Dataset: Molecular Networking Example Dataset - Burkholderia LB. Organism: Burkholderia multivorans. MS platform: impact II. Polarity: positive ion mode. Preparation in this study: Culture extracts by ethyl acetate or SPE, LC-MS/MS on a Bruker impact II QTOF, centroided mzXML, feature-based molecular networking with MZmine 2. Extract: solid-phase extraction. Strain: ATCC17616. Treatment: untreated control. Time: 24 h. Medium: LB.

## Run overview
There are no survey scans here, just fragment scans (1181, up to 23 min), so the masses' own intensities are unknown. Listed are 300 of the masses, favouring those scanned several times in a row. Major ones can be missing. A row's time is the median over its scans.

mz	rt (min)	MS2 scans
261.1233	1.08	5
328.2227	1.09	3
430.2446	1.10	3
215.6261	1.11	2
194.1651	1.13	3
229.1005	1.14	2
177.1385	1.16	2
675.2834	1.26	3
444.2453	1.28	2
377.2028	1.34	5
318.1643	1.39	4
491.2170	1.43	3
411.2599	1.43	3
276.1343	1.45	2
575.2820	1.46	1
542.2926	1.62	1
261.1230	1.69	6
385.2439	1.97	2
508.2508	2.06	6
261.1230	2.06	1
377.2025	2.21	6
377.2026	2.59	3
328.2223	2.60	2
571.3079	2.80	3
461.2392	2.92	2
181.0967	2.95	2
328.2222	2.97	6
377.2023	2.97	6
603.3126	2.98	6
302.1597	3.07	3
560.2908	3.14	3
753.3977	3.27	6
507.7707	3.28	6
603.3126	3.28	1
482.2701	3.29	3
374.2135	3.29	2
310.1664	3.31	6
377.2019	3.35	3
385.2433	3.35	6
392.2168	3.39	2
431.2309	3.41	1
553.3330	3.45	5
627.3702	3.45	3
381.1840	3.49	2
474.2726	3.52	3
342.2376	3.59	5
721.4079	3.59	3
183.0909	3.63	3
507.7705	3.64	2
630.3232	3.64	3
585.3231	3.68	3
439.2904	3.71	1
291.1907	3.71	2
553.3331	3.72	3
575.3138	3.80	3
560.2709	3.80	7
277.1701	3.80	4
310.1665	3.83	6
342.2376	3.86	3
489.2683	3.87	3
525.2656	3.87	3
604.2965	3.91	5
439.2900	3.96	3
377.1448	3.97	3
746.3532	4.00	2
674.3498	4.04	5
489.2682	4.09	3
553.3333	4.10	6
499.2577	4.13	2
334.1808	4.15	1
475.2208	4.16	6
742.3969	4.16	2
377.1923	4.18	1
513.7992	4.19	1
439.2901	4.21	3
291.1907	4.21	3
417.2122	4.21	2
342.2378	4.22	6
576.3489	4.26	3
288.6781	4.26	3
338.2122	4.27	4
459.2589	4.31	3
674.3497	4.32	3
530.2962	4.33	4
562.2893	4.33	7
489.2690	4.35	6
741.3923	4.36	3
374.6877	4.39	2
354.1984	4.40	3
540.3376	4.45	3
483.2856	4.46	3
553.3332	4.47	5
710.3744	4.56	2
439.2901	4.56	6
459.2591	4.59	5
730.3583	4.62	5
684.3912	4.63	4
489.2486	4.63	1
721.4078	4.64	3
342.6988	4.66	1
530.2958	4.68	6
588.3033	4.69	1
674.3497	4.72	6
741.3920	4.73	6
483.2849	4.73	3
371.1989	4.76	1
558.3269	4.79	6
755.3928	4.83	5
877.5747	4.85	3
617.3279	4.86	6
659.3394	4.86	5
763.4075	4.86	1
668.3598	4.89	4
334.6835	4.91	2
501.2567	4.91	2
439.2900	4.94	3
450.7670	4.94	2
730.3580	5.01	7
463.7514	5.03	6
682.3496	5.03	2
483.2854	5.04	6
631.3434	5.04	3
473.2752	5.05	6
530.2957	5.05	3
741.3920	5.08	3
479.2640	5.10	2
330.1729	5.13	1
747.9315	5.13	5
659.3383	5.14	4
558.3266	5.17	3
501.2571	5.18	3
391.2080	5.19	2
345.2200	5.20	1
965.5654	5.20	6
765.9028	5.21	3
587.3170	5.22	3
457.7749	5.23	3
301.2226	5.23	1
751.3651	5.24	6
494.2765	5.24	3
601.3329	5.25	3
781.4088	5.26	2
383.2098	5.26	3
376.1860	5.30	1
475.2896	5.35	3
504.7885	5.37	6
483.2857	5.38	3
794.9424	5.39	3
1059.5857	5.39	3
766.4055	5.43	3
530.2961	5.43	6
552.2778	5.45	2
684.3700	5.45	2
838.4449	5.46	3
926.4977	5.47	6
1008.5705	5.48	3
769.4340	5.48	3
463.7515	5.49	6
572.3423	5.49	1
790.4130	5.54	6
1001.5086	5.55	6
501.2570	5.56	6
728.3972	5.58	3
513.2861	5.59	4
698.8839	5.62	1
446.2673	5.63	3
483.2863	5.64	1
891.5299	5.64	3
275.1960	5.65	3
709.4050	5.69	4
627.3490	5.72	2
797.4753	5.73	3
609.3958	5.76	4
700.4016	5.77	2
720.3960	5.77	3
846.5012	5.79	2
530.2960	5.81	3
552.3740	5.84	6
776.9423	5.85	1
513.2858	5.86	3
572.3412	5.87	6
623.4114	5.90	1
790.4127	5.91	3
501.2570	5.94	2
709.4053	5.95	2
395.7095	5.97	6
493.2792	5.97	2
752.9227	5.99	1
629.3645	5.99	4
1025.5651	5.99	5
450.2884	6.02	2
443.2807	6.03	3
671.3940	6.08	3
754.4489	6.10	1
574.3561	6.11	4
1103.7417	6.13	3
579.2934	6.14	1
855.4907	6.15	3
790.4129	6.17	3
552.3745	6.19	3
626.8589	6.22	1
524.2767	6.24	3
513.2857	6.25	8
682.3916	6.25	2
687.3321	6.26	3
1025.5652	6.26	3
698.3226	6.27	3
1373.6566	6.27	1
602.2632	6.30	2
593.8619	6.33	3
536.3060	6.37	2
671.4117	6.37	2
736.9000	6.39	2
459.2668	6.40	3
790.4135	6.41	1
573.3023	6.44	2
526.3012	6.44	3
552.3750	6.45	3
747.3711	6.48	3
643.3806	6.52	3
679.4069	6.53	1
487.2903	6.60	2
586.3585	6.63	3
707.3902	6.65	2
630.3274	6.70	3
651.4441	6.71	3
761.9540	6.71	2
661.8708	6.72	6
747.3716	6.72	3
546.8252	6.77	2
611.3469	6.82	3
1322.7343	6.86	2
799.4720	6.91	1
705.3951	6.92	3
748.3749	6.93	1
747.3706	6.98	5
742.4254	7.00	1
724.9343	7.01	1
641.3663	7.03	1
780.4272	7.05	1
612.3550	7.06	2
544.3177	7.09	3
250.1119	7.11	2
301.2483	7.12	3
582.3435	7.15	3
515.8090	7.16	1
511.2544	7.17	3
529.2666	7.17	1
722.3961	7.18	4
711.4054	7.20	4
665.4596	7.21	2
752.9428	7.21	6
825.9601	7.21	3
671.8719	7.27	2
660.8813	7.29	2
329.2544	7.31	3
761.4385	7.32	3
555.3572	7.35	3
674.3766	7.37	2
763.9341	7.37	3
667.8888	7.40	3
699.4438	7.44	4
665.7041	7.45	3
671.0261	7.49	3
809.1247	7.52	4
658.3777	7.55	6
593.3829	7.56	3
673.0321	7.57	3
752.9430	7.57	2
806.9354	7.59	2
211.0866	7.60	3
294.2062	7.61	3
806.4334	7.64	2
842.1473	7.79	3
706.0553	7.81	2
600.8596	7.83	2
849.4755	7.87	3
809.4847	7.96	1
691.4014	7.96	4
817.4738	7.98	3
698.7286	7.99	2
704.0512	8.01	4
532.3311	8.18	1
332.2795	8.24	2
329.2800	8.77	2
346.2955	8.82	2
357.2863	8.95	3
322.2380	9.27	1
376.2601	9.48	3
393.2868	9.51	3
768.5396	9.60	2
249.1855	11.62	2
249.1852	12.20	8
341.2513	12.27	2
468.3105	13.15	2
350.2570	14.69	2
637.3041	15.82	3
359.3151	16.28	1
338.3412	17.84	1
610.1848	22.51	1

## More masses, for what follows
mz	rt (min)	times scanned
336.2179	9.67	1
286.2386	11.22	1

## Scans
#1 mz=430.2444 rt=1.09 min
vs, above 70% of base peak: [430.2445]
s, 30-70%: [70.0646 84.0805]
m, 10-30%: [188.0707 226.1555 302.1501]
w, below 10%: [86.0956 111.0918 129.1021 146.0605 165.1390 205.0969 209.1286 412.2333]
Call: Likely NCCCCC(N)C(=O)N1CCCC1C(=O)NC(Cc1c[nH]c2ccccc12)C(=O)O or a close isomer (C22H31N5O4, [M+H]+). Class: Carboxylic acids and derivatives.
Assigned peaks: 70.0646 C4H8N+ | 84.0805 C5H10N+ | 86.0956 C5H12N+ | 111.0918 C6H11N2+ | 129.1021 C6H13N2O+ | 146.0605 C9H8NO+ | 165.1390 C10H17N2+ | 188.0707 C11H10NO2+ | 205.0969 C11H13N2O2+ | 209.1286 C11H17N2O2+ | 226.1555 C11H20N3O2+ | 302.1501 C16H20N3O3+ | 412.2333 C22H30N5O3+ loss of H2O | 430.2445 C22H32N5O4+ (precursor)

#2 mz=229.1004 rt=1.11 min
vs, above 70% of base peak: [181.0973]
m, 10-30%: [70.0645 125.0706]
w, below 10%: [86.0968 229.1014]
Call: [M+H]+ of C10H16N2O2S; a weak lead is cyclo(methionylpropyl), CSCCC1NC(=O)C2CCCN2C1=O or something close to it.
Assigned peaks: 70.0645 C4H8N+ | 125.0706 C6H9N2O+ | 181.0973 C9H13N2O2+ loss of CH4S | 229.1014 C10H17N2O2S+ (precursor)

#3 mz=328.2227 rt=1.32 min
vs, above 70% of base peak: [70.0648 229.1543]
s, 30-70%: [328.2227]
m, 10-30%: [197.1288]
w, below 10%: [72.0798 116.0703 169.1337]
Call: [M+H]+ of C16H29N3O4; a weak lead is Diprotin B, CC(C)CC(NC(=O)C1CCCN1C(=O)C(N)C(C)C)C(=O)O or something close to it. Class: Carboxylic acids and derivatives.
Assigned peaks: 70.0648 C4H8N+ | 72.0798 C4H10N+ | 169.1337 C9H17N2O+ | 197.1288 C10H17N2O2+ | 229.1543 C11H21N2O3+ loss of C5H9NO | 328.2227 C16H30N3O4+ (precursor)
Possible structures for C16H29N3O4 [M+H]+ (probability): Diprotin B, CC(C)CC(NC(=O)C1CCCN1C(=O)C(N)C(C)C)C(=O)O, p=0.30 | CCC(C)C(NC(=O)C1CCCN1C(=O)C(N)C(C)C)C(=O)O, p=0.11 | none of these, p=0.59

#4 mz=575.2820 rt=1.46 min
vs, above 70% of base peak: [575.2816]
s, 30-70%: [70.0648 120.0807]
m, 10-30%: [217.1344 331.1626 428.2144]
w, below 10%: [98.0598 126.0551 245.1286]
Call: Likely NC(=O)CCC(NC(=O)C1CCCN1C(=O)C1CCCN1C(=O)C(N)Cc1ccccc1)C(=O)NC(CO)C(=O)O or a close isomer (C27H38N6O8, [M+H]+). Class: Polypeptides.
Assigned peaks: 70.0648 C4H8N+ | 98.0598 C5H8NO+ | 120.0807 C8H10N+ | 126.0551 C6H8NO2+ | 217.1344 C13H17N2O+ | 245.1286 C14H17N2O2+ | 575.2816 C27H39N6O8+ (precursor)

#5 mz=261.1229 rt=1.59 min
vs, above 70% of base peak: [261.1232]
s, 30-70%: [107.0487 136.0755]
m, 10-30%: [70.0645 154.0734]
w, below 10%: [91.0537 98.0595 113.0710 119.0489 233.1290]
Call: C14H16N2O3, seen as [M+H]+. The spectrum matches cyclo(tyrosyl-prolyl), O=C1C(Cc2ccc(O)cc2)N=C(O)C2CCCN12 (MSI level 2). (Organic acids and derivatives / Carboxylic acids and derivatives).
Assigned peaks: 70.0645 C4H8N+ pyrrolinium (proline/pyrrolidine immonium) | 91.0537 C7H7+ benzyl/tropylium | 98.0595 C5H8NO+ | 107.0487 C7H7O+ hydroxybenzyl | 113.0710 C5H9N2O+ | 119.0489 C8H7O+ | 136.0755 C8H10NO+ tyrosine immonium | 233.1290 C13H17N2O2+ loss of CO | 261.1232 C14H17N2O3+ (precursor)

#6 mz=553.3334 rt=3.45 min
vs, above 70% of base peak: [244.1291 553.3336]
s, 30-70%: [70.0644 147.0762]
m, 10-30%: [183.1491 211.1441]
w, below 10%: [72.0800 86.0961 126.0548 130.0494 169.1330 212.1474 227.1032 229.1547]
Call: [M+H]+ of C26H44N6O7; a weak lead is CC(C)CC(N)C(=O)N1CCCC1C(=O)NC(C(=O)N1CCCC1C(=O)NC(CCC(N)=O)C(=O)O)C(C)C or something close to it.
Assigned peaks: 70.0644 C4H8N+ | 72.0800 C4H10N+ | 86.0961 C5H12N+ | 130.0494 C5H8NO3+ | 147.0762 C5H11N2O3+ | 169.1330 C9H17N2O+ | 211.1441 C11H19N2O2+ | 229.1547 C11H21N2O3+ | 244.1291 C10H18N3O4+ | 553.3336 C26H45N6O7+ (precursor)

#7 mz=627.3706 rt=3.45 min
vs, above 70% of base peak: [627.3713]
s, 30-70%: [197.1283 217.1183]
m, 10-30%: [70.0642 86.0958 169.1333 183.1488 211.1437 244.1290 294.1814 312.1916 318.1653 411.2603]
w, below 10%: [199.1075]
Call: [M+H]+ of C29H50N6O9; a weak lead is CCC(C)C(NC(=O)C1CCCN1C(=O)C(N)C(C)C)C(=O)NC(C(=O)N1CCCC1C(=O)NC(C(=O)O)C(C)O)C(C)O or something close to it. Class: Polypeptides.
Assigned peaks: 70.0642 C4H8N+ | 86.0958 C5H12N+ | 169.1333 C9H17N2O+ | 197.1283 C10H17N2O2+ | 199.1075 C9H15N2O3+ | 211.1437 C11H19N2O2+ | 244.1290 C10H18N3O4+ | 294.1814 C15H24N3O3+ | 312.1916 C15H26N3O4+ | 318.1653 C13H24N3O6+ | 627.3713 C29H51N6O9+ (precursor)
Possible structures for C29H50N6O9 [M+H]+ (probability): CCC(C)C(NC(=O)C1CCCN1C(=O)C(N)C(C)C)C(=O)NC(C(=O)N1CCCC1C(=O)NC(C(=O)O)C(C)O)C(C)O, p=0.12 | CC(C)CC(NC(=O)C1CCCN1C(=O)C(N)C(C)C)C(=O)NC(C(=O)N1CCCC1C(=O)NC(C(=O)O)C(C)O)C(C)O (in silico), p=0.03 | none of these, p=0.85

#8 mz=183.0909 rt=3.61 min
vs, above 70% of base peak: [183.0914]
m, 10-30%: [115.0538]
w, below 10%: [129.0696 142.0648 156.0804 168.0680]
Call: Best structure, with high confidence: Harman, Cc1nccc2c1[nH]c1ccccc12 (C12H10N2, [M+H]+). Class: Harmala alkaloids.
Assigned peaks: 115.0538 C9H7+ loss of C3H4N2 | 142.0648 C10H8N+ loss of C2H3N | 183.0914 C12H11N2+ (precursor)
Possible structures for C12H10N2 [M+H]+ (probability): Harman, Cc1nccc2c1[nH]c1ccccc12, p=0.92 | none of these, p=0.08

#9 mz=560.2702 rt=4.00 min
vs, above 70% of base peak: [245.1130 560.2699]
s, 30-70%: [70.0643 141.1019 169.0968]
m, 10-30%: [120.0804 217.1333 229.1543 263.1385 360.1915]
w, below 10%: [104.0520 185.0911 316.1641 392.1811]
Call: Likely CC(N)C(=O)N1CCCC1C(=O)NC(Cc1ccccc1)C(=O)N1CCCC1C(=O)NC(CCC(=O)O)C(=O)O or a close isomer (C27H37N5O8, [M+H]+).
Assigned peaks: 70.0643 C4H8N+ | 120.0804 C8H10N+ | 141.1019 C7H13N2O+ | 169.0968 C8H13N2O2+ | 185.0911 C8H13N2O3+ | 217.1333 C13H17N2O+ | 229.1543 C11H21N2O3+ | 245.1130 C10H17N2O5+ | 263.1385 C14H19N2O3+ | 316.1641 C17H22N3O3+ | 360.1915 C19H26N3O4+ | 392.1811 C19H26N3O6+ | 560.2699 C27H38N5O8+ (precursor)

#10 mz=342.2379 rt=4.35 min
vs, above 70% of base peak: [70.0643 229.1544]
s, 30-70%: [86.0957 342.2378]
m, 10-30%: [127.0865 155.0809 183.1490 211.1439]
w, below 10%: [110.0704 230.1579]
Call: C17H31N3O4, seen as [M+H]+. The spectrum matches diprotin A, CCC(C)C(N)C(=O)N1CCCC1C(=O)NC(C(=O)O)C(C)CC (MSI level 2). A positional isomer or stereoisomer could give the same spectrum. Class: Organic acids and derivatives / Carboxylic acids and derivatives.
Assigned peaks: 70.0643 C4H8N+ | 86.0957 C5H12N+ | 211.1439 C11H19N2O2+ | 229.1544 C11H21N2O3+ | 342.2378 C17H32N3O4+ (precursor)

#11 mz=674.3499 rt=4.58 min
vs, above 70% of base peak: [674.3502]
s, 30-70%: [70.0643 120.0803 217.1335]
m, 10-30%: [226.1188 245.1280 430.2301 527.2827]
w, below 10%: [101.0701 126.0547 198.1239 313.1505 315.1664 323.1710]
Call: Likely CC(C)C(NC(=O)C(CO)NC(=O)C(CCC(N)=O)NC(=O)C1CCCN1C(=O)C1CCCN1C(=O)C(N)Cc1ccccc1)C(=O)O or a close isomer (C32H47N7O9, [M+H]+). Class: Polypeptides.
Assigned peaks: 70.0643 C4H8N+ | 101.0701 C4H9N2O+ | 120.0803 C8H10N+ | 126.0547 C6H8NO2+ | 198.1239 C9H16N3O2+ | 217.1335 C13H17N2O+ | 226.1188 C10H16N3O3+ | 245.1280 C14H17N2O2+ | 674.3502 C32H48N7O9+ (precursor)

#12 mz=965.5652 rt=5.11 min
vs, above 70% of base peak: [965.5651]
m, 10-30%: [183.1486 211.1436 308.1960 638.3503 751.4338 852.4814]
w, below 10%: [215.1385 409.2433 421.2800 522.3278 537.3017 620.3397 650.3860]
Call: [M+H]+ of C45H76N10O13; a weak lead is CCC(C)C(N)C(=O)N1CCCC1C(=O)N1CCCC1C(=O)NC(CC(C)C)C(=O)NC(C(=O)NC(CCC(N)=O)C(=O)NC(C(=O)N1CCCC1C(=O)NC(C(=O)O)C(C)C)C(C)O)C(C)O or something close to it. Class: Polypeptides.
Assigned peaks: 211.1436 C11H19N2O2+ | 215.1385 C10H19N2O3+ | 965.5651 C45H77N10O13+ (precursor)

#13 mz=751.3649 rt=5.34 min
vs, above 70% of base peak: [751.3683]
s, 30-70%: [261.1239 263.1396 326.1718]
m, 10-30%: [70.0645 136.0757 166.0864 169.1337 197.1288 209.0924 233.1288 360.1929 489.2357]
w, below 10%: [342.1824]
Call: Likely CC(C)C(NC(=O)C1CCCN1C(=O)C(N)Cc1ccc(O)cc1)C(=O)NC(CCC(=O)O)C(=O)N1CCCC1C(=O)NC(Cc1ccccc1)C(=O)O or a close isomer (C38H50N6O10, [M+H]+).
Assigned peaks: 70.0645 C4H8N+ | 136.0757 C8H10NO+ | 166.0864 C9H12NO2+ | 169.1337 C9H17N2O+ | 197.1288 C10H17N2O2+ | 209.0924 C10H13N2O3+ | 233.1288 C13H17N2O2+ | 261.1239 C14H17N2O3+ | 263.1396 C14H19N2O3+ | 751.3683 C38H51N6O10+ (precursor)

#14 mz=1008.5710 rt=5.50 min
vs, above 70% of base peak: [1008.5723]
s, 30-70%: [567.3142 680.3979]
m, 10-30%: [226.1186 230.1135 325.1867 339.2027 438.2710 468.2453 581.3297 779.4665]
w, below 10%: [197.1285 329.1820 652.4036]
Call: [M+H]+ of C46H77N11O14; a weak lead is CCC(C)C(NC(=O)C(CCC(=O)O)NC(=O)C(CC(C)C)NC(=O)C(CCC(N)=O)NC(=O)C1CCCN1C(=O)C(N)C(C)C)C(=O)NC(C(=O)N1CCCC1C(=O)NC(CC(N)=O)C(=O)O)C(C)C or something close to it.
Assigned peaks: 197.1285 C10H17N2O2+ | 226.1186 C10H16N3O3+ | 1008.5723 C46H78N11O14+ (precursor)
Possible structures for C46H77N11O14 [M+H]+ (probability): CCC(C)C(NC(=O)C(CCC(=O)O)NC(=O)C(CC(C)C)NC(=O)C(CCC(N)=O)NC(=O)C1CCCN1C(=O)C(N)C(C)C)C(=O)NC(C(=O)N1CCCC1C(=O)NC(CC(N)=O)C(=O)O)C(C)C, p=0.26 | none of these, p=0.74

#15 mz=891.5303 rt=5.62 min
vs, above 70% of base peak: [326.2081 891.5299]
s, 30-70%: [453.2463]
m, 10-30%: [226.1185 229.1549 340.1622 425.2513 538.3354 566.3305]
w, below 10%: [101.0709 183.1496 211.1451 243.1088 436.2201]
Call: [M+H]+ of C42H70N10O11; a weak lead is CCC(C)C(NC(=O)C(CC(N)=O)NC(=O)C(CCC(N)=O)NC(=O)C1CCCN1C(=O)C(N)CC(C)C)C(=O)N1CCCC1C(=O)N1CCCC1C(=O)NC(CC(C)C)C(=O)O or something close to it.
Assigned peaks: 101.0709 C4H9N2O+ | 211.1451 C11H19N2O2+ | 226.1185 C10H16N3O3+ | 229.1549 C11H21N2O3+ | 891.5299 C42H71N10O11+ (precursor)
Possible structures for C42H70N10O11 [M+H]+ (probability): CCC(C)C(NC(=O)C(CC(N)=O)NC(=O)C(CCC(N)=O)NC(=O)C1CCCN1C(=O)C(N)CC(C)C)C(=O)N1CCCC1C(=O)N1CCCC1C(=O)NC(CC(C)C)C(=O)O, p=0.13 | none of these, p=0.87

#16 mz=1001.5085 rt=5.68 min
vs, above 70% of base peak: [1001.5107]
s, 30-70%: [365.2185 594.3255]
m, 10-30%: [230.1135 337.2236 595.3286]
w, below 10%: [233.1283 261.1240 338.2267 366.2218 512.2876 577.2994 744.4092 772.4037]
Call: [M+H]+ of C50H68N10O12; a weak lead is CCC(C)C(NC(=O)C1CCCN1C(=O)CNC(=O)C1CCCN1C(=O)C(Cc1ccccc1)NC(=O)C1CCCN1C(=O)C(N)Cc1ccc(O)cc1)C(=O)N1CCCC1C(=O)NC(CC(N)=O)C(=O)O or something close to it. Class: Carboxylic acids and derivatives.
Assigned peaks: 233.1283 C13H17N2O2+ | 1001.5107 C50H69N10O12+ (precursor)
Possible structures for C50H68N10O12 [M+H]+ (probability): CCC(C)C(NC(=O)C1CCCN1C(=O)CNC(=O)C1CCCN1C(=O)C(Cc1ccccc1)NC(=O)C1CCCN1C(=O)C(N)Cc1ccc(O)cc1)C(=O)N1CCCC1C(=O)NC(CC(N)=O)C(=O)O, p=0.38 | none of these, p=0.62

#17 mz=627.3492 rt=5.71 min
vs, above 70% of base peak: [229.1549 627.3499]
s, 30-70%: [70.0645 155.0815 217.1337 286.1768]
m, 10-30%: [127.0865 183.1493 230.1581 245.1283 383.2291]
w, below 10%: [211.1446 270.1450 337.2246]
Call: Likely Isoleucine, L-prolyl-phenylalanyl-prolylglycyl-prolyl-, CCC(C)C(NC(=O)C1CCCN1C(=O)CNC(=O)C1CCCN1C(=O)C(Cc1ccccc1)NC(=O)C1CCCN1)C(=O)O or a close isomer (C32H46N6O7, [M+H]+). Class: Polypeptides.
Assigned peaks: 70.0645 C4H8N+ | 127.0865 C6H11N2O+ | 155.0815 C7H11N2O2+ | 211.1446 C11H19N2O2+ | 217.1337 C13H17N2O+ | 229.1549 C11H21N2O3+ | 245.1283 C14H17N2O2+ | 270.1450 C12H20N3O4+ | 286.1768 C13H24N3O4+ | 627.3499 C32H47N6O7+ (precursor)

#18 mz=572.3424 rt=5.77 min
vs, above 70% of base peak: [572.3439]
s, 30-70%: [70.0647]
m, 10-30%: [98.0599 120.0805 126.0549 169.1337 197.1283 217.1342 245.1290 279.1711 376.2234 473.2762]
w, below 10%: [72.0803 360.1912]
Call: [M+H]+ of C30H45N5O6; a weak lead is CC(C)CC(NC(=O)C(Cc1ccccc1)NC(=O)C1CCCN1C(=O)C1CCCN1C(=O)C(N)C(C)C)C(=O)O or something close to it. Class: Polypeptides.
Assigned peaks: 70.0647 C4H8N+ | 72.0803 C4H10N+ | 98.0599 C5H8NO+ | 120.0805 C8H10N+ | 126.0549 C6H8NO2+ | 169.1337 C9H17N2O+ | 197.1283 C10H17N2O2+ | 217.1342 C13H17N2O+ | 245.1290 C14H17N2O2+ | 279.1711 C15H23N2O3+ | 360.1912 C19H26N3O4+ | 473.2762 C25H37N4O5+ loss of C5H9NO | 572.3439 C30H46N5O6+ (precursor)

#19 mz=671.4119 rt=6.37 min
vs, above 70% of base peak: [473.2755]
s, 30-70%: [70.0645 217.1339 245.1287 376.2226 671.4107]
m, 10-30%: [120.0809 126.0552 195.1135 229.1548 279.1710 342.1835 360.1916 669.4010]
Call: [M+H]+ of C35H54N6O7; a weak lead is CC(C)CC(NC(=O)C(Cc1ccccc1)NC(=O)C1CCCN1C(=O)C1CCCN1C(=O)C(NC(=O)C(N)C(C)C)C(C)C)C(=O)O or something close to it. Class: Polypeptides.
Assigned peaks: 70.0645 C4H8N+ | 120.0809 C8H10N+ | 126.0552 C6H8NO2+ | 195.1135 C10H15N2O2+ | 217.1339 C13H17N2O+ | 229.1548 C11H21N2O3+ | 245.1287 C14H17N2O2+ | 279.1710 C15H23N2O3+ | 360.1916 C19H26N3O4+ | 376.2226 C20H30N3O4+ | 473.2755 C25H37N4O5+ | 671.4107 C35H55N6O7+ (precursor)

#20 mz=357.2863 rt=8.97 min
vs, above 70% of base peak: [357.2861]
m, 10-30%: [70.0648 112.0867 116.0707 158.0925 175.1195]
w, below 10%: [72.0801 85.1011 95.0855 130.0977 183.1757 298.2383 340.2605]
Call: [M+H]+ of C18H36N4O3. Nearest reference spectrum Arg-C12:0, CCCCCCCCCCCC(=O)NC(CCCN=C(N)N)C(=O)O; the fit is partial, so an isomer is as likely. Chain isomers are possible. Class: Organic acids and derivatives / Carboxylic acids and derivatives.
Assigned peaks: 70.0648 C4H8N+ | 72.0801 C4H10N+ | 85.1011 C6H13+ | 95.0855 C7H11+ | 112.0867 C5H10N3+ | 116.0707 C5H10NO2+ | 130.0977 C5H12N3O+ | 158.0925 C6H12N3O2+ | 175.1195 C6H15N4O2+ | 298.2383 C17H32NO3+ loss of CH5N3 | 340.2605 C18H34N3O3+ loss of NH3 | 357.2861 C18H37N4O3+ (precursor)

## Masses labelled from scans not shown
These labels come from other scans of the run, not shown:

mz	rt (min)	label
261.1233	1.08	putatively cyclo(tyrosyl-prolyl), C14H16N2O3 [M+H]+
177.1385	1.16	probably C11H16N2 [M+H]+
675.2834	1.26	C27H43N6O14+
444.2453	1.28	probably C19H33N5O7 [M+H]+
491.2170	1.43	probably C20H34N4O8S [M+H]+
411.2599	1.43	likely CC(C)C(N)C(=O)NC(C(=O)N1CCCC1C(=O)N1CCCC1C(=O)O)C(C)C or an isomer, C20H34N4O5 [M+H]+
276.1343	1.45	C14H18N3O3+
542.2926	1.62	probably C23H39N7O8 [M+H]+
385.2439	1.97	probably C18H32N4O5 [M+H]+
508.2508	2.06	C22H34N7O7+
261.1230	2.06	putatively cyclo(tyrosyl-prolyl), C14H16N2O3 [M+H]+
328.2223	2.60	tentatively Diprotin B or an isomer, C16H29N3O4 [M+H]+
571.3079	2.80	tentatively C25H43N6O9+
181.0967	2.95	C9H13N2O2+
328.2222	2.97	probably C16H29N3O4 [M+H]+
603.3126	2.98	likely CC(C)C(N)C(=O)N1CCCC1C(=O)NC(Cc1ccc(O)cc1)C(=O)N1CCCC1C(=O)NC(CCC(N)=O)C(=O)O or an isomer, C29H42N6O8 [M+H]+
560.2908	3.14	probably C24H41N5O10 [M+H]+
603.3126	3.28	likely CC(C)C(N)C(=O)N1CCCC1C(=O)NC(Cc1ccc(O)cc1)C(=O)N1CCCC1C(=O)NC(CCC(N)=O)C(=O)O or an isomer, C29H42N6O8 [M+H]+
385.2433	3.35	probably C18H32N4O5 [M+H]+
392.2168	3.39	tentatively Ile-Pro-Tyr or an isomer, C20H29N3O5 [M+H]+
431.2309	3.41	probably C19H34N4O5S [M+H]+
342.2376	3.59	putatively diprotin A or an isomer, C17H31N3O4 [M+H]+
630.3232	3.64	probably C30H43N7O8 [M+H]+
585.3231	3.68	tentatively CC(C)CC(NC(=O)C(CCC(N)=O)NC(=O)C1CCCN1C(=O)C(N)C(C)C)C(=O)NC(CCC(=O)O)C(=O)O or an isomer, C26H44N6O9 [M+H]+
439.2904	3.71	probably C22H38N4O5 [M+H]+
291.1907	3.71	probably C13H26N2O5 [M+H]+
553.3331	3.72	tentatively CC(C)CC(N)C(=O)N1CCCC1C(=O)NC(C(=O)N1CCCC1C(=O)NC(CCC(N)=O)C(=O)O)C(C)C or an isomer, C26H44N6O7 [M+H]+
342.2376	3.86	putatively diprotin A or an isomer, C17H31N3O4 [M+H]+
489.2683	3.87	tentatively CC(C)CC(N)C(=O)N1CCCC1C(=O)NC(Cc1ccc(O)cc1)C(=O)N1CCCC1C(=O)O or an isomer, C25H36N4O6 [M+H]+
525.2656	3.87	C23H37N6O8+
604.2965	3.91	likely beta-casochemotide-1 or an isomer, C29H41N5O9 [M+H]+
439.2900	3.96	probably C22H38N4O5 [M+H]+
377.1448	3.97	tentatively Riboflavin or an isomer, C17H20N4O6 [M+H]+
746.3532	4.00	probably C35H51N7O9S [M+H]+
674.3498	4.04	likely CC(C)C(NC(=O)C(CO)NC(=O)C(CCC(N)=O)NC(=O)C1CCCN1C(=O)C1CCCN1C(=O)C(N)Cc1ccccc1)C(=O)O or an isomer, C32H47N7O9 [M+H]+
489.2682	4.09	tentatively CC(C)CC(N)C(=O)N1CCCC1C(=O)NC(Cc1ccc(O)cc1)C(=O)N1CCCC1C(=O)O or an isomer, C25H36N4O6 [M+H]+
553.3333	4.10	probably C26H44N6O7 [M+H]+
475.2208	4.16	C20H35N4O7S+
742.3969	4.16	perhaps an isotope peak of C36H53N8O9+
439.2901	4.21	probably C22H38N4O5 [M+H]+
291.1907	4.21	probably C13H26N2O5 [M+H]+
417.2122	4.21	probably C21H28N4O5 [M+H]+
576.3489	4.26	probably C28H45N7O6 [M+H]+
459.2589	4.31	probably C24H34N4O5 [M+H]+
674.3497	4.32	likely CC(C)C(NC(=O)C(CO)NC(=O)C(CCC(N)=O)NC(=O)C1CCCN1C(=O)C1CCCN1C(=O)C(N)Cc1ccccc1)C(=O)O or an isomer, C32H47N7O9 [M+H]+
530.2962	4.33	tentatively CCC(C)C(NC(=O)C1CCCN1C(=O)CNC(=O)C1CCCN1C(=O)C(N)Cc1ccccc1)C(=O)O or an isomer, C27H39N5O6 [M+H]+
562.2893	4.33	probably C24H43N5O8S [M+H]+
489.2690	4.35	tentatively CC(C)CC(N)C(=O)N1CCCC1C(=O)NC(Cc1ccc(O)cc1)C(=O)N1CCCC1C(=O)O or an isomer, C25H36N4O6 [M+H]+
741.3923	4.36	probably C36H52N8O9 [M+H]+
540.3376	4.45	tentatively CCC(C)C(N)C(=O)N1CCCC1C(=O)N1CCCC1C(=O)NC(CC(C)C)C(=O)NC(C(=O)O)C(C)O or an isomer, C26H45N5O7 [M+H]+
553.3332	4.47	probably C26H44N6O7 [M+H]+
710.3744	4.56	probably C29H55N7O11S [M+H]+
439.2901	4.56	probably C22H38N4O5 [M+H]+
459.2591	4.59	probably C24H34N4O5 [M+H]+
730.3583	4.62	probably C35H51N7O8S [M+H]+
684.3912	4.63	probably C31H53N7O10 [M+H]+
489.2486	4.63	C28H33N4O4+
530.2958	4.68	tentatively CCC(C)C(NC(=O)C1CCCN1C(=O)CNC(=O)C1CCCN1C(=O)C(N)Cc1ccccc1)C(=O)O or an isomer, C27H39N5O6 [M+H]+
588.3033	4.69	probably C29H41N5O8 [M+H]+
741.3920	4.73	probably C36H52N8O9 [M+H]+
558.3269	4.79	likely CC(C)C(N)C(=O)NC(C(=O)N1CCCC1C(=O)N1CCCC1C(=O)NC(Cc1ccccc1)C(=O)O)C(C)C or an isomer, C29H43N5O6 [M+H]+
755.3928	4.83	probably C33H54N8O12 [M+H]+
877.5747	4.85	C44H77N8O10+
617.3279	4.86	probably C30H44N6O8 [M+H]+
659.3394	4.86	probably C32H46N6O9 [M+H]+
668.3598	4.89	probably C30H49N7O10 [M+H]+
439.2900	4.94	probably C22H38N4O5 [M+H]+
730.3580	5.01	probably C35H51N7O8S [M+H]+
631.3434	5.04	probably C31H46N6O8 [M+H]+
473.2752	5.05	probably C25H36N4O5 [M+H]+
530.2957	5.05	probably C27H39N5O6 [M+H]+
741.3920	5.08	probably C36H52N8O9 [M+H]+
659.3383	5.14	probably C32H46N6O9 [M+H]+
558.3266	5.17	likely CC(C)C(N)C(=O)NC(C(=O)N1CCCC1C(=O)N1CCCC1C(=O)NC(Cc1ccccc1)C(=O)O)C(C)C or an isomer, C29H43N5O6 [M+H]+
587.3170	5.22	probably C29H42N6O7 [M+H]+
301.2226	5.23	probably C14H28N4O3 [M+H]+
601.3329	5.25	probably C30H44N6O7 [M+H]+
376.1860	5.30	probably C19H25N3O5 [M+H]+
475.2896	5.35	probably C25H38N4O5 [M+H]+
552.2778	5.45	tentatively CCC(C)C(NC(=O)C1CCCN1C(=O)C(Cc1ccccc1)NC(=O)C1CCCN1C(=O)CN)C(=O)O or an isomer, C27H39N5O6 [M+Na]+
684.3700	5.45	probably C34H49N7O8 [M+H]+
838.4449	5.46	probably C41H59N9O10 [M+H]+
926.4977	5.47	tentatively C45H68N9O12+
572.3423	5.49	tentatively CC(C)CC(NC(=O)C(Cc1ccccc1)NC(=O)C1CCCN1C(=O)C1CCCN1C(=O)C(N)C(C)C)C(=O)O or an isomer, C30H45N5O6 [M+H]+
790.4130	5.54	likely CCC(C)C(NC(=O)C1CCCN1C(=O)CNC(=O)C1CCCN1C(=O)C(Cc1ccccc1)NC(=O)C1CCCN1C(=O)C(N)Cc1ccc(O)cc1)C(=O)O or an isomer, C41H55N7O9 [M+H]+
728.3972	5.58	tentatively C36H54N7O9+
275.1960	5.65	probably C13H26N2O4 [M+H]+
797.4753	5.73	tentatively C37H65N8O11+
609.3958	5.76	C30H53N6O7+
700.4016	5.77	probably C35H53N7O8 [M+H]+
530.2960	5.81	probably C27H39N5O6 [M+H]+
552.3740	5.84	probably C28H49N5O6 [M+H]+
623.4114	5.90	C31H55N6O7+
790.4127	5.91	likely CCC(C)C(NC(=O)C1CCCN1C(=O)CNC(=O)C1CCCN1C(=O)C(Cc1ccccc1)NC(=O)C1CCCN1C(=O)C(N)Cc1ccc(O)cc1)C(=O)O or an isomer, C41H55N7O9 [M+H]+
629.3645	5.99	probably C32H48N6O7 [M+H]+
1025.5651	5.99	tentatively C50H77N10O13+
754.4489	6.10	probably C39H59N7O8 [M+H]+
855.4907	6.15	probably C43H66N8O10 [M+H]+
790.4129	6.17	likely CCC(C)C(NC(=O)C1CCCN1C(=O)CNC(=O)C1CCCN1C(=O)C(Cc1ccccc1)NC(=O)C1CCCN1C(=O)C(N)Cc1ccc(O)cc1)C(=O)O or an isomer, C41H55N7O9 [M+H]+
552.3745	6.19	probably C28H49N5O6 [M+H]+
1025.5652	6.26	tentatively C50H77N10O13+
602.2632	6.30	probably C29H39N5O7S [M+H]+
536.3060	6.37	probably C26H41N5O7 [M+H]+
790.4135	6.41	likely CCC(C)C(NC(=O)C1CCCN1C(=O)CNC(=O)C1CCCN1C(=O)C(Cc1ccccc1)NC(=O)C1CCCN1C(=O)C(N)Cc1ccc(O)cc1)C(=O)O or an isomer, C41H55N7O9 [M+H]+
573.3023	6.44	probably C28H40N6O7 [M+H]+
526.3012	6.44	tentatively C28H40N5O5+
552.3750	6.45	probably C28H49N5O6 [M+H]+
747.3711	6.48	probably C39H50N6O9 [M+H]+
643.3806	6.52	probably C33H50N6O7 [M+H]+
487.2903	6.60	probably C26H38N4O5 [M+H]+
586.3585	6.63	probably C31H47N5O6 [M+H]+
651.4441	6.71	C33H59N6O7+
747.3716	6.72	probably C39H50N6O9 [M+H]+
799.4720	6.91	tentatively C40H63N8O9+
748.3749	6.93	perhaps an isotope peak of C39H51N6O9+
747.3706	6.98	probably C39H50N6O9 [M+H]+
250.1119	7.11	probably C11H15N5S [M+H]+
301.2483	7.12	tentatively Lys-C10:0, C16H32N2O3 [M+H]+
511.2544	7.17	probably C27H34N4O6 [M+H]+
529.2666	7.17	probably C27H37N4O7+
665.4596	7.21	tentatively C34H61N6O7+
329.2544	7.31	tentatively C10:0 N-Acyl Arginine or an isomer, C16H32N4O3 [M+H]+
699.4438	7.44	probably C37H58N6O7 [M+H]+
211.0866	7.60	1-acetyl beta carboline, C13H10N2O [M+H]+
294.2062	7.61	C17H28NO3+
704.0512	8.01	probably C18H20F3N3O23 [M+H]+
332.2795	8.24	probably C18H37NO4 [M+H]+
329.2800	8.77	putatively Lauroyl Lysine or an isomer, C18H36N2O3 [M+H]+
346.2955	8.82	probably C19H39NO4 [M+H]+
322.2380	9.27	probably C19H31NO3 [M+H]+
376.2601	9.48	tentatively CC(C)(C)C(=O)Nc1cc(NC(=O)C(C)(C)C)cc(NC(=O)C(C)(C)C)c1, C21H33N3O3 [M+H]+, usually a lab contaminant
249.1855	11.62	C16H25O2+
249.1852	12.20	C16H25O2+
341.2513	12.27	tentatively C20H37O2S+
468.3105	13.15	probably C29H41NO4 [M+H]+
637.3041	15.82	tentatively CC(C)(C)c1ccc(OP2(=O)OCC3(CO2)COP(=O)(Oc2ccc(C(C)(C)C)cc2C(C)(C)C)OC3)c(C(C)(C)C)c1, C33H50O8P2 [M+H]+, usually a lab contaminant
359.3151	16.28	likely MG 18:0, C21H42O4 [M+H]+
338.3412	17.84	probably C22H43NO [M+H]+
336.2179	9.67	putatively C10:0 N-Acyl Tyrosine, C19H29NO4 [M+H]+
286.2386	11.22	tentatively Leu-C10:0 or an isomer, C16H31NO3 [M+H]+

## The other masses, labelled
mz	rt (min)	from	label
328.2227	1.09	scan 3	tentatively Diprotin B or an isomer, C16H29N3O4 [M+H]+
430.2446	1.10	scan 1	likely NCCCCC(N)C(=O)N1CCCC1C(=O)NC(Cc1c[nH]c2ccccc12)C(=O)O or an isomer, C22H31N5O4 [M+H]+
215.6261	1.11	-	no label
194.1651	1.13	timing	probably [M+NH4]+ of the molecule that gives 177.1385 (C11H16N2)
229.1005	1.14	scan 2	tentatively cyclo(methionylpropyl) or an isomer, C10H16N2O2S [M+H]+
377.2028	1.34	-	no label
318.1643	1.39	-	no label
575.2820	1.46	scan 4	likely NC(=O)CCC(NC(=O)C1CCCN1C(=O)C1CCCN1C(=O)C(N)Cc1ccccc1)C(=O)NC(CO)C(=O)O or an isomer, C27H38N6O8 [M+H]+
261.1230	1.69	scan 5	putatively cyclo(tyrosyl-prolyl), C14H16N2O3 [M+H]+
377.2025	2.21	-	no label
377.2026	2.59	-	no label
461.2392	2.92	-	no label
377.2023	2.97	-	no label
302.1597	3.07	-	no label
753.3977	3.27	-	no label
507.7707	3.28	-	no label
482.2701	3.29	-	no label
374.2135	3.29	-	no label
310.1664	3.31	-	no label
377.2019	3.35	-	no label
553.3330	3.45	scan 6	tentatively CC(C)CC(N)C(=O)N1CCCC1C(=O)NC(C(=O)N1CCCC1C(=O)NC(CCC(N)=O)C(=O)O)C(C)C or an isomer, C26H44N6O7 [M+H]+
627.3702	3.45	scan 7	tentatively CCC(C)C(NC(=O)C1CCCN1C(=O)C(N)C(C)C)C(=O)NC(C(=O)N1CCCC1C(=O)NC(C(=O)O)C(C)O)C(C)O or an isomer, C29H50N6O9 [M+H]+
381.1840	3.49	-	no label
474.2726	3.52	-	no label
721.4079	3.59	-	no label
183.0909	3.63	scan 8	Harman, C12H10N2 [M+H]+
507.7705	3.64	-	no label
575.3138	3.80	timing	probably [M+Na]+ of the molecule that gives 553.3331 (C26H44N6O7)
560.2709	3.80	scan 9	likely CC(N)C(=O)N1CCCC1C(=O)NC(Cc1ccccc1)C(=O)N1CCCC1C(=O)NC(CCC(=O)O)C(=O)O or an isomer, C27H37N5O8 [M+H]+
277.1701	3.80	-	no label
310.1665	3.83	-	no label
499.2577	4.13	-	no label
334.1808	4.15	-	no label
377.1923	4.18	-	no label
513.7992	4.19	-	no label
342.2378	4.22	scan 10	putatively diprotin A or an isomer, C17H31N3O4 [M+H]+
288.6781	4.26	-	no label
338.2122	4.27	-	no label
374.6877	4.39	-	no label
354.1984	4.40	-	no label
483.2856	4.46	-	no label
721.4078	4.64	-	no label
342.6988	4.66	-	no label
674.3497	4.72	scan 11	likely CC(C)C(NC(=O)C(CO)NC(=O)C(CCC(N)=O)NC(=O)C1CCCN1C(=O)C1CCCN1C(=O)C(N)Cc1ccccc1)C(=O)O or an isomer, C32H47N7O9 [M+H]+
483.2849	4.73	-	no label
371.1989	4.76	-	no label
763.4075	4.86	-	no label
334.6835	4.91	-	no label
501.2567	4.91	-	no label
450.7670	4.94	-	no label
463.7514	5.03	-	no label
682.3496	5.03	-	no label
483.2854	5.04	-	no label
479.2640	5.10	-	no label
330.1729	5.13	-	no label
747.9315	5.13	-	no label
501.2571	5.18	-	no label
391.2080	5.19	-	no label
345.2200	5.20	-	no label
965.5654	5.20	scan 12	tentatively CCC(C)C(N)C(=O)N1CCCC1C(=O)N1CCCC1C(=O)NC(CC(C)C)C(=O)NC(C(=O)NC(CCC(N)=O)C(=O)NC(C(=O)N1CCCC1C(=O)NC(C(=O)O)C(C)C)C(C)O)C(C)O or an isomer, C45H76N10O13 [M+H]+
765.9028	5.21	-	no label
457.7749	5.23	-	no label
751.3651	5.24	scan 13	likely CC(C)C(NC(=O)C1CCCN1C(=O)C(N)Cc1ccc(O)cc1)C(=O)NC(CCC(=O)O)C(=O)N1CCCC1C(=O)NC(Cc1ccccc1)C(=O)O or an isomer, C38H50N6O10 [M+H]+
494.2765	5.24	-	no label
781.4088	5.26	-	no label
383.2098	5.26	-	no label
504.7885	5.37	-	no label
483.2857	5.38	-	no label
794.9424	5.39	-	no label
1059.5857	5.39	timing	probably [2M+H]+ of the molecule that gives 552.2778 (C27H39N5O6)
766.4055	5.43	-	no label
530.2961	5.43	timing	probably [M+H]+ of the molecule that gives 552.2778 (C27H39N5O6)
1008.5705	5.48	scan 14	tentatively CCC(C)C(NC(=O)C(CCC(=O)O)NC(=O)C(CC(C)C)NC(=O)C(CCC(N)=O)NC(=O)C1CCCN1C(=O)C(N)C(C)C)C(=O)NC(C(=O)N1CCCC1C(=O)NC(CC(N)=O)C(=O)O)C(C)C or an isomer, C46H77N11O14 [M+H]+
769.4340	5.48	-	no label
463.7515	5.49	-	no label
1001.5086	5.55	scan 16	tentatively CCC(C)C(NC(=O)C1CCCN1C(=O)CNC(=O)C1CCCN1C(=O)C(Cc1ccccc1)NC(=O)C1CCCN1C(=O)C(N)Cc1ccc(O)cc1)C(=O)N1CCCC1C(=O)NC(CC(N)=O)C(=O)O or an isomer, C50H68N10O12 [M+H]+
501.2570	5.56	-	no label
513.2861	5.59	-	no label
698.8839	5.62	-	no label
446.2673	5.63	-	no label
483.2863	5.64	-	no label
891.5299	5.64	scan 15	tentatively CCC(C)C(NC(=O)C(CC(N)=O)NC(=O)C(CCC(N)=O)NC(=O)C1CCCN1C(=O)C(N)CC(C)C)C(=O)N1CCCC1C(=O)N1CCCC1C(=O)NC(CC(C)C)C(=O)O or an isomer, C42H70N10O11 [M+H]+
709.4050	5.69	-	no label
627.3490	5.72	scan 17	likely Isoleucine, L-prolyl-phenylalanyl-prolylglycyl-prolyl- or an isomer, C32H46N6O7 [M+H]+
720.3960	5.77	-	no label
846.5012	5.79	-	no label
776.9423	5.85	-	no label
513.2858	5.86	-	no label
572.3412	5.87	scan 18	tentatively CC(C)CC(NC(=O)C(Cc1ccccc1)NC(=O)C1CCCN1C(=O)C1CCCN1C(=O)C(N)C(C)C)C(=O)O or an isomer, C30H45N5O6 [M+H]+
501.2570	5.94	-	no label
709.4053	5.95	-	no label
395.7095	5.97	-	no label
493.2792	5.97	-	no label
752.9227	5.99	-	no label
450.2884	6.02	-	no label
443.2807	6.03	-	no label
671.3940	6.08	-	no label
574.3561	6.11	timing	probably [M+Na]+ of the molecule that gives 552.3745 (C28H49N5O6)
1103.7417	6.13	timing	probably [2M+H]+ of the molecule that gives 552.3745 (C28H49N5O6)
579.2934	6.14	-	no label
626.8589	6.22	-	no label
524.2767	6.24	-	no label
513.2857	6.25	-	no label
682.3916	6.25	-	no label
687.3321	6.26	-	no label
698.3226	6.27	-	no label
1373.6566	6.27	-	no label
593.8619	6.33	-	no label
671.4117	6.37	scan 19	tentatively CC(C)CC(NC(=O)C(Cc1ccccc1)NC(=O)C1CCCN1C(=O)C1CCCN1C(=O)C(NC(=O)C(N)C(C)C)C(C)C)C(=O)O or an isomer, C35H54N6O7 [M+H]+
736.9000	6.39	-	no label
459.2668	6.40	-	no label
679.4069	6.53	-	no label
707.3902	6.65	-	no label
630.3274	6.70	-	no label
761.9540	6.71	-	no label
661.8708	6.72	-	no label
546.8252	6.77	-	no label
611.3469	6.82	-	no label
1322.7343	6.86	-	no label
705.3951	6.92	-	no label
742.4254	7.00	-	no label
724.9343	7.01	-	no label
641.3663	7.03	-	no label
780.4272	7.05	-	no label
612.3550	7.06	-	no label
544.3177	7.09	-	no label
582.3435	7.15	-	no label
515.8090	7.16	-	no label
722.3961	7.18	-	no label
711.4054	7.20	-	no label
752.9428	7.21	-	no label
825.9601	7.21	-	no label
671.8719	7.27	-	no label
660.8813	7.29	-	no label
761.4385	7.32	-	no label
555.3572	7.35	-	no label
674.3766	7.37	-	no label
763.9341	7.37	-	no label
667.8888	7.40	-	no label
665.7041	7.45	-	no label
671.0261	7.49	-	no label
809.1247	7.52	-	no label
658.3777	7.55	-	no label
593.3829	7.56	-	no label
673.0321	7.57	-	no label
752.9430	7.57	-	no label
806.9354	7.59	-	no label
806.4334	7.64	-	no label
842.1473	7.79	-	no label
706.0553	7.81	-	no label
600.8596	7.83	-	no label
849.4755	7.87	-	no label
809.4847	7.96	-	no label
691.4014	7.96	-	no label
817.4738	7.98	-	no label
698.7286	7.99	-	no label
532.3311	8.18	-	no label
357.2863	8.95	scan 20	tentatively Arg-C12:0 or an isomer, C18H36N4O3 [M+H]+
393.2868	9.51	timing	probably [M+NH4]+ of the molecule that gives 376.2601 (C21H33N3O3), usually a lab contaminant
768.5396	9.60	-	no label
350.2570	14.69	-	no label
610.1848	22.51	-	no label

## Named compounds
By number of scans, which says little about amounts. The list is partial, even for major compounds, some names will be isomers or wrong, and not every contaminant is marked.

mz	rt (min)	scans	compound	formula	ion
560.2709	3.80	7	likely CC(N)C(=O)N1CCCC1C(=O)NC(Cc1ccccc1)C(=O)N1CCCC1C(=O)NC(CCC(=O)O)C(=O)O or an isomer	C27H37N5O8	[M+H]+
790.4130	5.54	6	likely CCC(C)C(NC(=O)C1CCCN1C(=O)CNC(=O)C1CCCN1C(=O)C(Cc1ccccc1)NC(=O)C1CCCN1C(=O)C(N)Cc1ccc(O)cc1)C(=O)O or an isomer	C41H55N7O9	[M+H]+
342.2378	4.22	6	putatively diprotin A or an isomer	C17H31N3O4	[M+H]+
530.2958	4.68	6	tentatively CCC(C)C(NC(=O)C1CCCN1C(=O)CNC(=O)C1CCCN1C(=O)C(N)Cc1ccccc1)C(=O)O or an isomer	C27H39N5O6	[M+H]+
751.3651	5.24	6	likely CC(C)C(NC(=O)C1CCCN1C(=O)C(N)Cc1ccc(O)cc1)C(=O)NC(CCC(=O)O)C(=O)N1CCCC1C(=O)NC(Cc1ccccc1)C(=O)O or an isomer	C38H50N6O10	[M+H]+
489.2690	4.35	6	tentatively CC(C)CC(N)C(=O)N1CCCC1C(=O)NC(Cc1ccc(O)cc1)C(=O)N1CCCC1C(=O)O or an isomer	C25H36N4O6	[M+H]+
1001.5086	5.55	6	tentatively CCC(C)C(NC(=O)C1CCCN1C(=O)CNC(=O)C1CCCN1C(=O)C(Cc1ccccc1)NC(=O)C1CCCN1C(=O)C(N)Cc1ccc(O)cc1)C(=O)N1CCCC1C(=O)NC(CC(N)=O)C(=O)O or an isomer	C50H68N10O12	[M+H]+
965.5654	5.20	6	tentatively CCC(C)C(N)C(=O)N1CCCC1C(=O)N1CCCC1C(=O)NC(CC(C)C)C(=O)NC(C(=O)NC(CCC(N)=O)C(=O)NC(C(=O)N1CCCC1C(=O)NC(C(=O)O)C(C)C)C(C)O)C(C)O or an isomer	C45H76N10O13	[M+H]+
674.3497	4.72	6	likely CC(C)C(NC(=O)C(CO)NC(=O)C(CCC(N)=O)NC(=O)C1CCCN1C(=O)C1CCCN1C(=O)C(N)Cc1ccccc1)C(=O)O or an isomer	C32H47N7O9	[M+H]+
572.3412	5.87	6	tentatively CC(C)CC(NC(=O)C(Cc1ccccc1)NC(=O)C1CCCN1C(=O)C1CCCN1C(=O)C(N)C(C)C)C(=O)O or an isomer	C30H45N5O6	[M+H]+
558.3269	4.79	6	likely CC(C)C(N)C(=O)NC(C(=O)N1CCCC1C(=O)N1CCCC1C(=O)NC(Cc1ccccc1)C(=O)O)C(C)C or an isomer	C29H43N5O6	[M+H]+
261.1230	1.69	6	putatively cyclo(tyrosyl-prolyl)	C14H16N2O3	[M+H]+
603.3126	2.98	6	likely CC(C)C(N)C(=O)N1CCCC1C(=O)NC(Cc1ccc(O)cc1)C(=O)N1CCCC1C(=O)NC(CCC(N)=O)C(=O)O or an isomer	C29H42N6O8	[M+H]+
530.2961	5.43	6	tentatively CCC(C)C(NC(=O)C1CCCN1C(=O)C(Cc1ccccc1)NC(=O)C1CCCN1C(=O)CN)C(=O)O or an isomer	C27H39N5O6	probably [M+H]+
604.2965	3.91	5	likely beta-casochemotide-1 or an isomer	C29H41N5O9	[M+H]+
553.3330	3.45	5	tentatively CC(C)CC(N)C(=O)N1CCCC1C(=O)NC(C(=O)N1CCCC1C(=O)NC(CCC(N)=O)C(=O)O)C(C)C or an isomer	C26H44N6O7	[M+H]+
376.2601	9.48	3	tentatively CC(C)(C)C(=O)Nc1cc(NC(=O)C(C)(C)C)cc(NC(=O)C(C)(C)C)c1, usually a lab contaminant	C21H33N3O3	[M+H]+
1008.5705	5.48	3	tentatively CCC(C)C(NC(=O)C(CCC(=O)O)NC(=O)C(CC(C)C)NC(=O)C(CCC(N)=O)NC(=O)C1CCCN1C(=O)C(N)C(C)C)C(=O)NC(C(=O)N1CCCC1C(=O)NC(CC(N)=O)C(=O)O)C(C)C or an isomer	C46H77N11O14	[M+H]+
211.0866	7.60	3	1-acetyl beta carboline	C13H10N2O	[M+H]+
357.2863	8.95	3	tentatively Arg-C12:0 or an isomer	C18H36N4O3	[M+H]+
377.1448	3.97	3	tentatively Riboflavin or an isomer	C17H20N4O6	[M+H]+
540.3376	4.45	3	tentatively CCC(C)C(N)C(=O)N1CCCC1C(=O)N1CCCC1C(=O)NC(CC(C)C)C(=O)NC(C(=O)O)C(C)O or an isomer	C26H45N5O7	[M+H]+
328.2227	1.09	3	tentatively Diprotin B or an isomer	C16H29N3O4	[M+H]+
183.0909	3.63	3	Harman	C12H10N2	[M+H]+
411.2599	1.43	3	likely CC(C)C(N)C(=O)NC(C(=O)N1CCCC1C(=O)N1CCCC1C(=O)O)C(C)C or an isomer	C20H34N4O5	[M+H]+
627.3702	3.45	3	tentatively CCC(C)C(NC(=O)C1CCCN1C(=O)C(N)C(C)C)C(=O)NC(C(=O)N1CCCC1C(=O)NC(C(=O)O)C(C)O)C(C)O or an isomer	C29H50N6O9	[M+H]+
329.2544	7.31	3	tentatively C10:0 N-Acyl Arginine or an isomer	C16H32N4O3	[M+H]+
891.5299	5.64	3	tentatively CCC(C)C(NC(=O)C(CC(N)=O)NC(=O)C(CCC(N)=O)NC(=O)C1CCCN1C(=O)C(N)CC(C)C)C(=O)N1CCCC1C(=O)N1CCCC1C(=O)NC(CC(C)C)C(=O)O or an isomer	C42H70N10O11	[M+H]+
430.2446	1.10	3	likely NCCCCC(N)C(=O)N1CCCC1C(=O)NC(Cc1c[nH]c2ccccc12)C(=O)O or an isomer	C22H31N5O4	[M+H]+
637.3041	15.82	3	tentatively CC(C)(C)c1ccc(OP2(=O)OCC3(CO2)COP(=O)(Oc2ccc(C(C)(C)C)cc2C(C)(C)C)OC3)c(C(C)(C)C)c1, usually a lab contaminant	C33H50O8P2	[M+H]+
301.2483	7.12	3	tentatively Lys-C10:0	C16H32N2O3	[M+H]+
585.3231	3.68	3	tentatively CC(C)CC(NC(=O)C(CCC(N)=O)NC(=O)C1CCCN1C(=O)C(N)C(C)C)C(=O)NC(CCC(=O)O)C(=O)O or an isomer	C26H44N6O9	[M+H]+
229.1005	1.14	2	tentatively cyclo(methionylpropyl) or an isomer	C10H16N2O2S	[M+H]+
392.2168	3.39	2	tentatively Ile-Pro-Tyr or an isomer	C20H29N3O5	[M+H]+
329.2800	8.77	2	putatively Lauroyl Lysine or an isomer	C18H36N2O3	[M+H]+
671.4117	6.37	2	tentatively CC(C)CC(NC(=O)C(Cc1ccccc1)NC(=O)C1CCCN1C(=O)C1CCCN1C(=O)C(NC(=O)C(N)C(C)C)C(C)C)C(=O)O or an isomer	C35H54N6O7	[M+H]+
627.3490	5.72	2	likely Isoleucine, L-prolyl-phenylalanyl-prolylglycyl-prolyl- or an isomer	C32H46N6O7	[M+H]+
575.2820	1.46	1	likely NC(=O)CCC(NC(=O)C1CCCN1C(=O)C1CCCN1C(=O)C(N)Cc1ccccc1)C(=O)NC(CO)C(=O)O or an isomer	C27H38N6O8	[M+H]+
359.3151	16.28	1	likely MG 18:0	C21H42O4	[M+H]+
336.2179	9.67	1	putatively C10:0 N-Acyl Tyrosine	C19H29NO4	[M+H]+
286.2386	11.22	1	tentatively Leu-C10:0 or an isomer	C16H31NO3	[M+H]+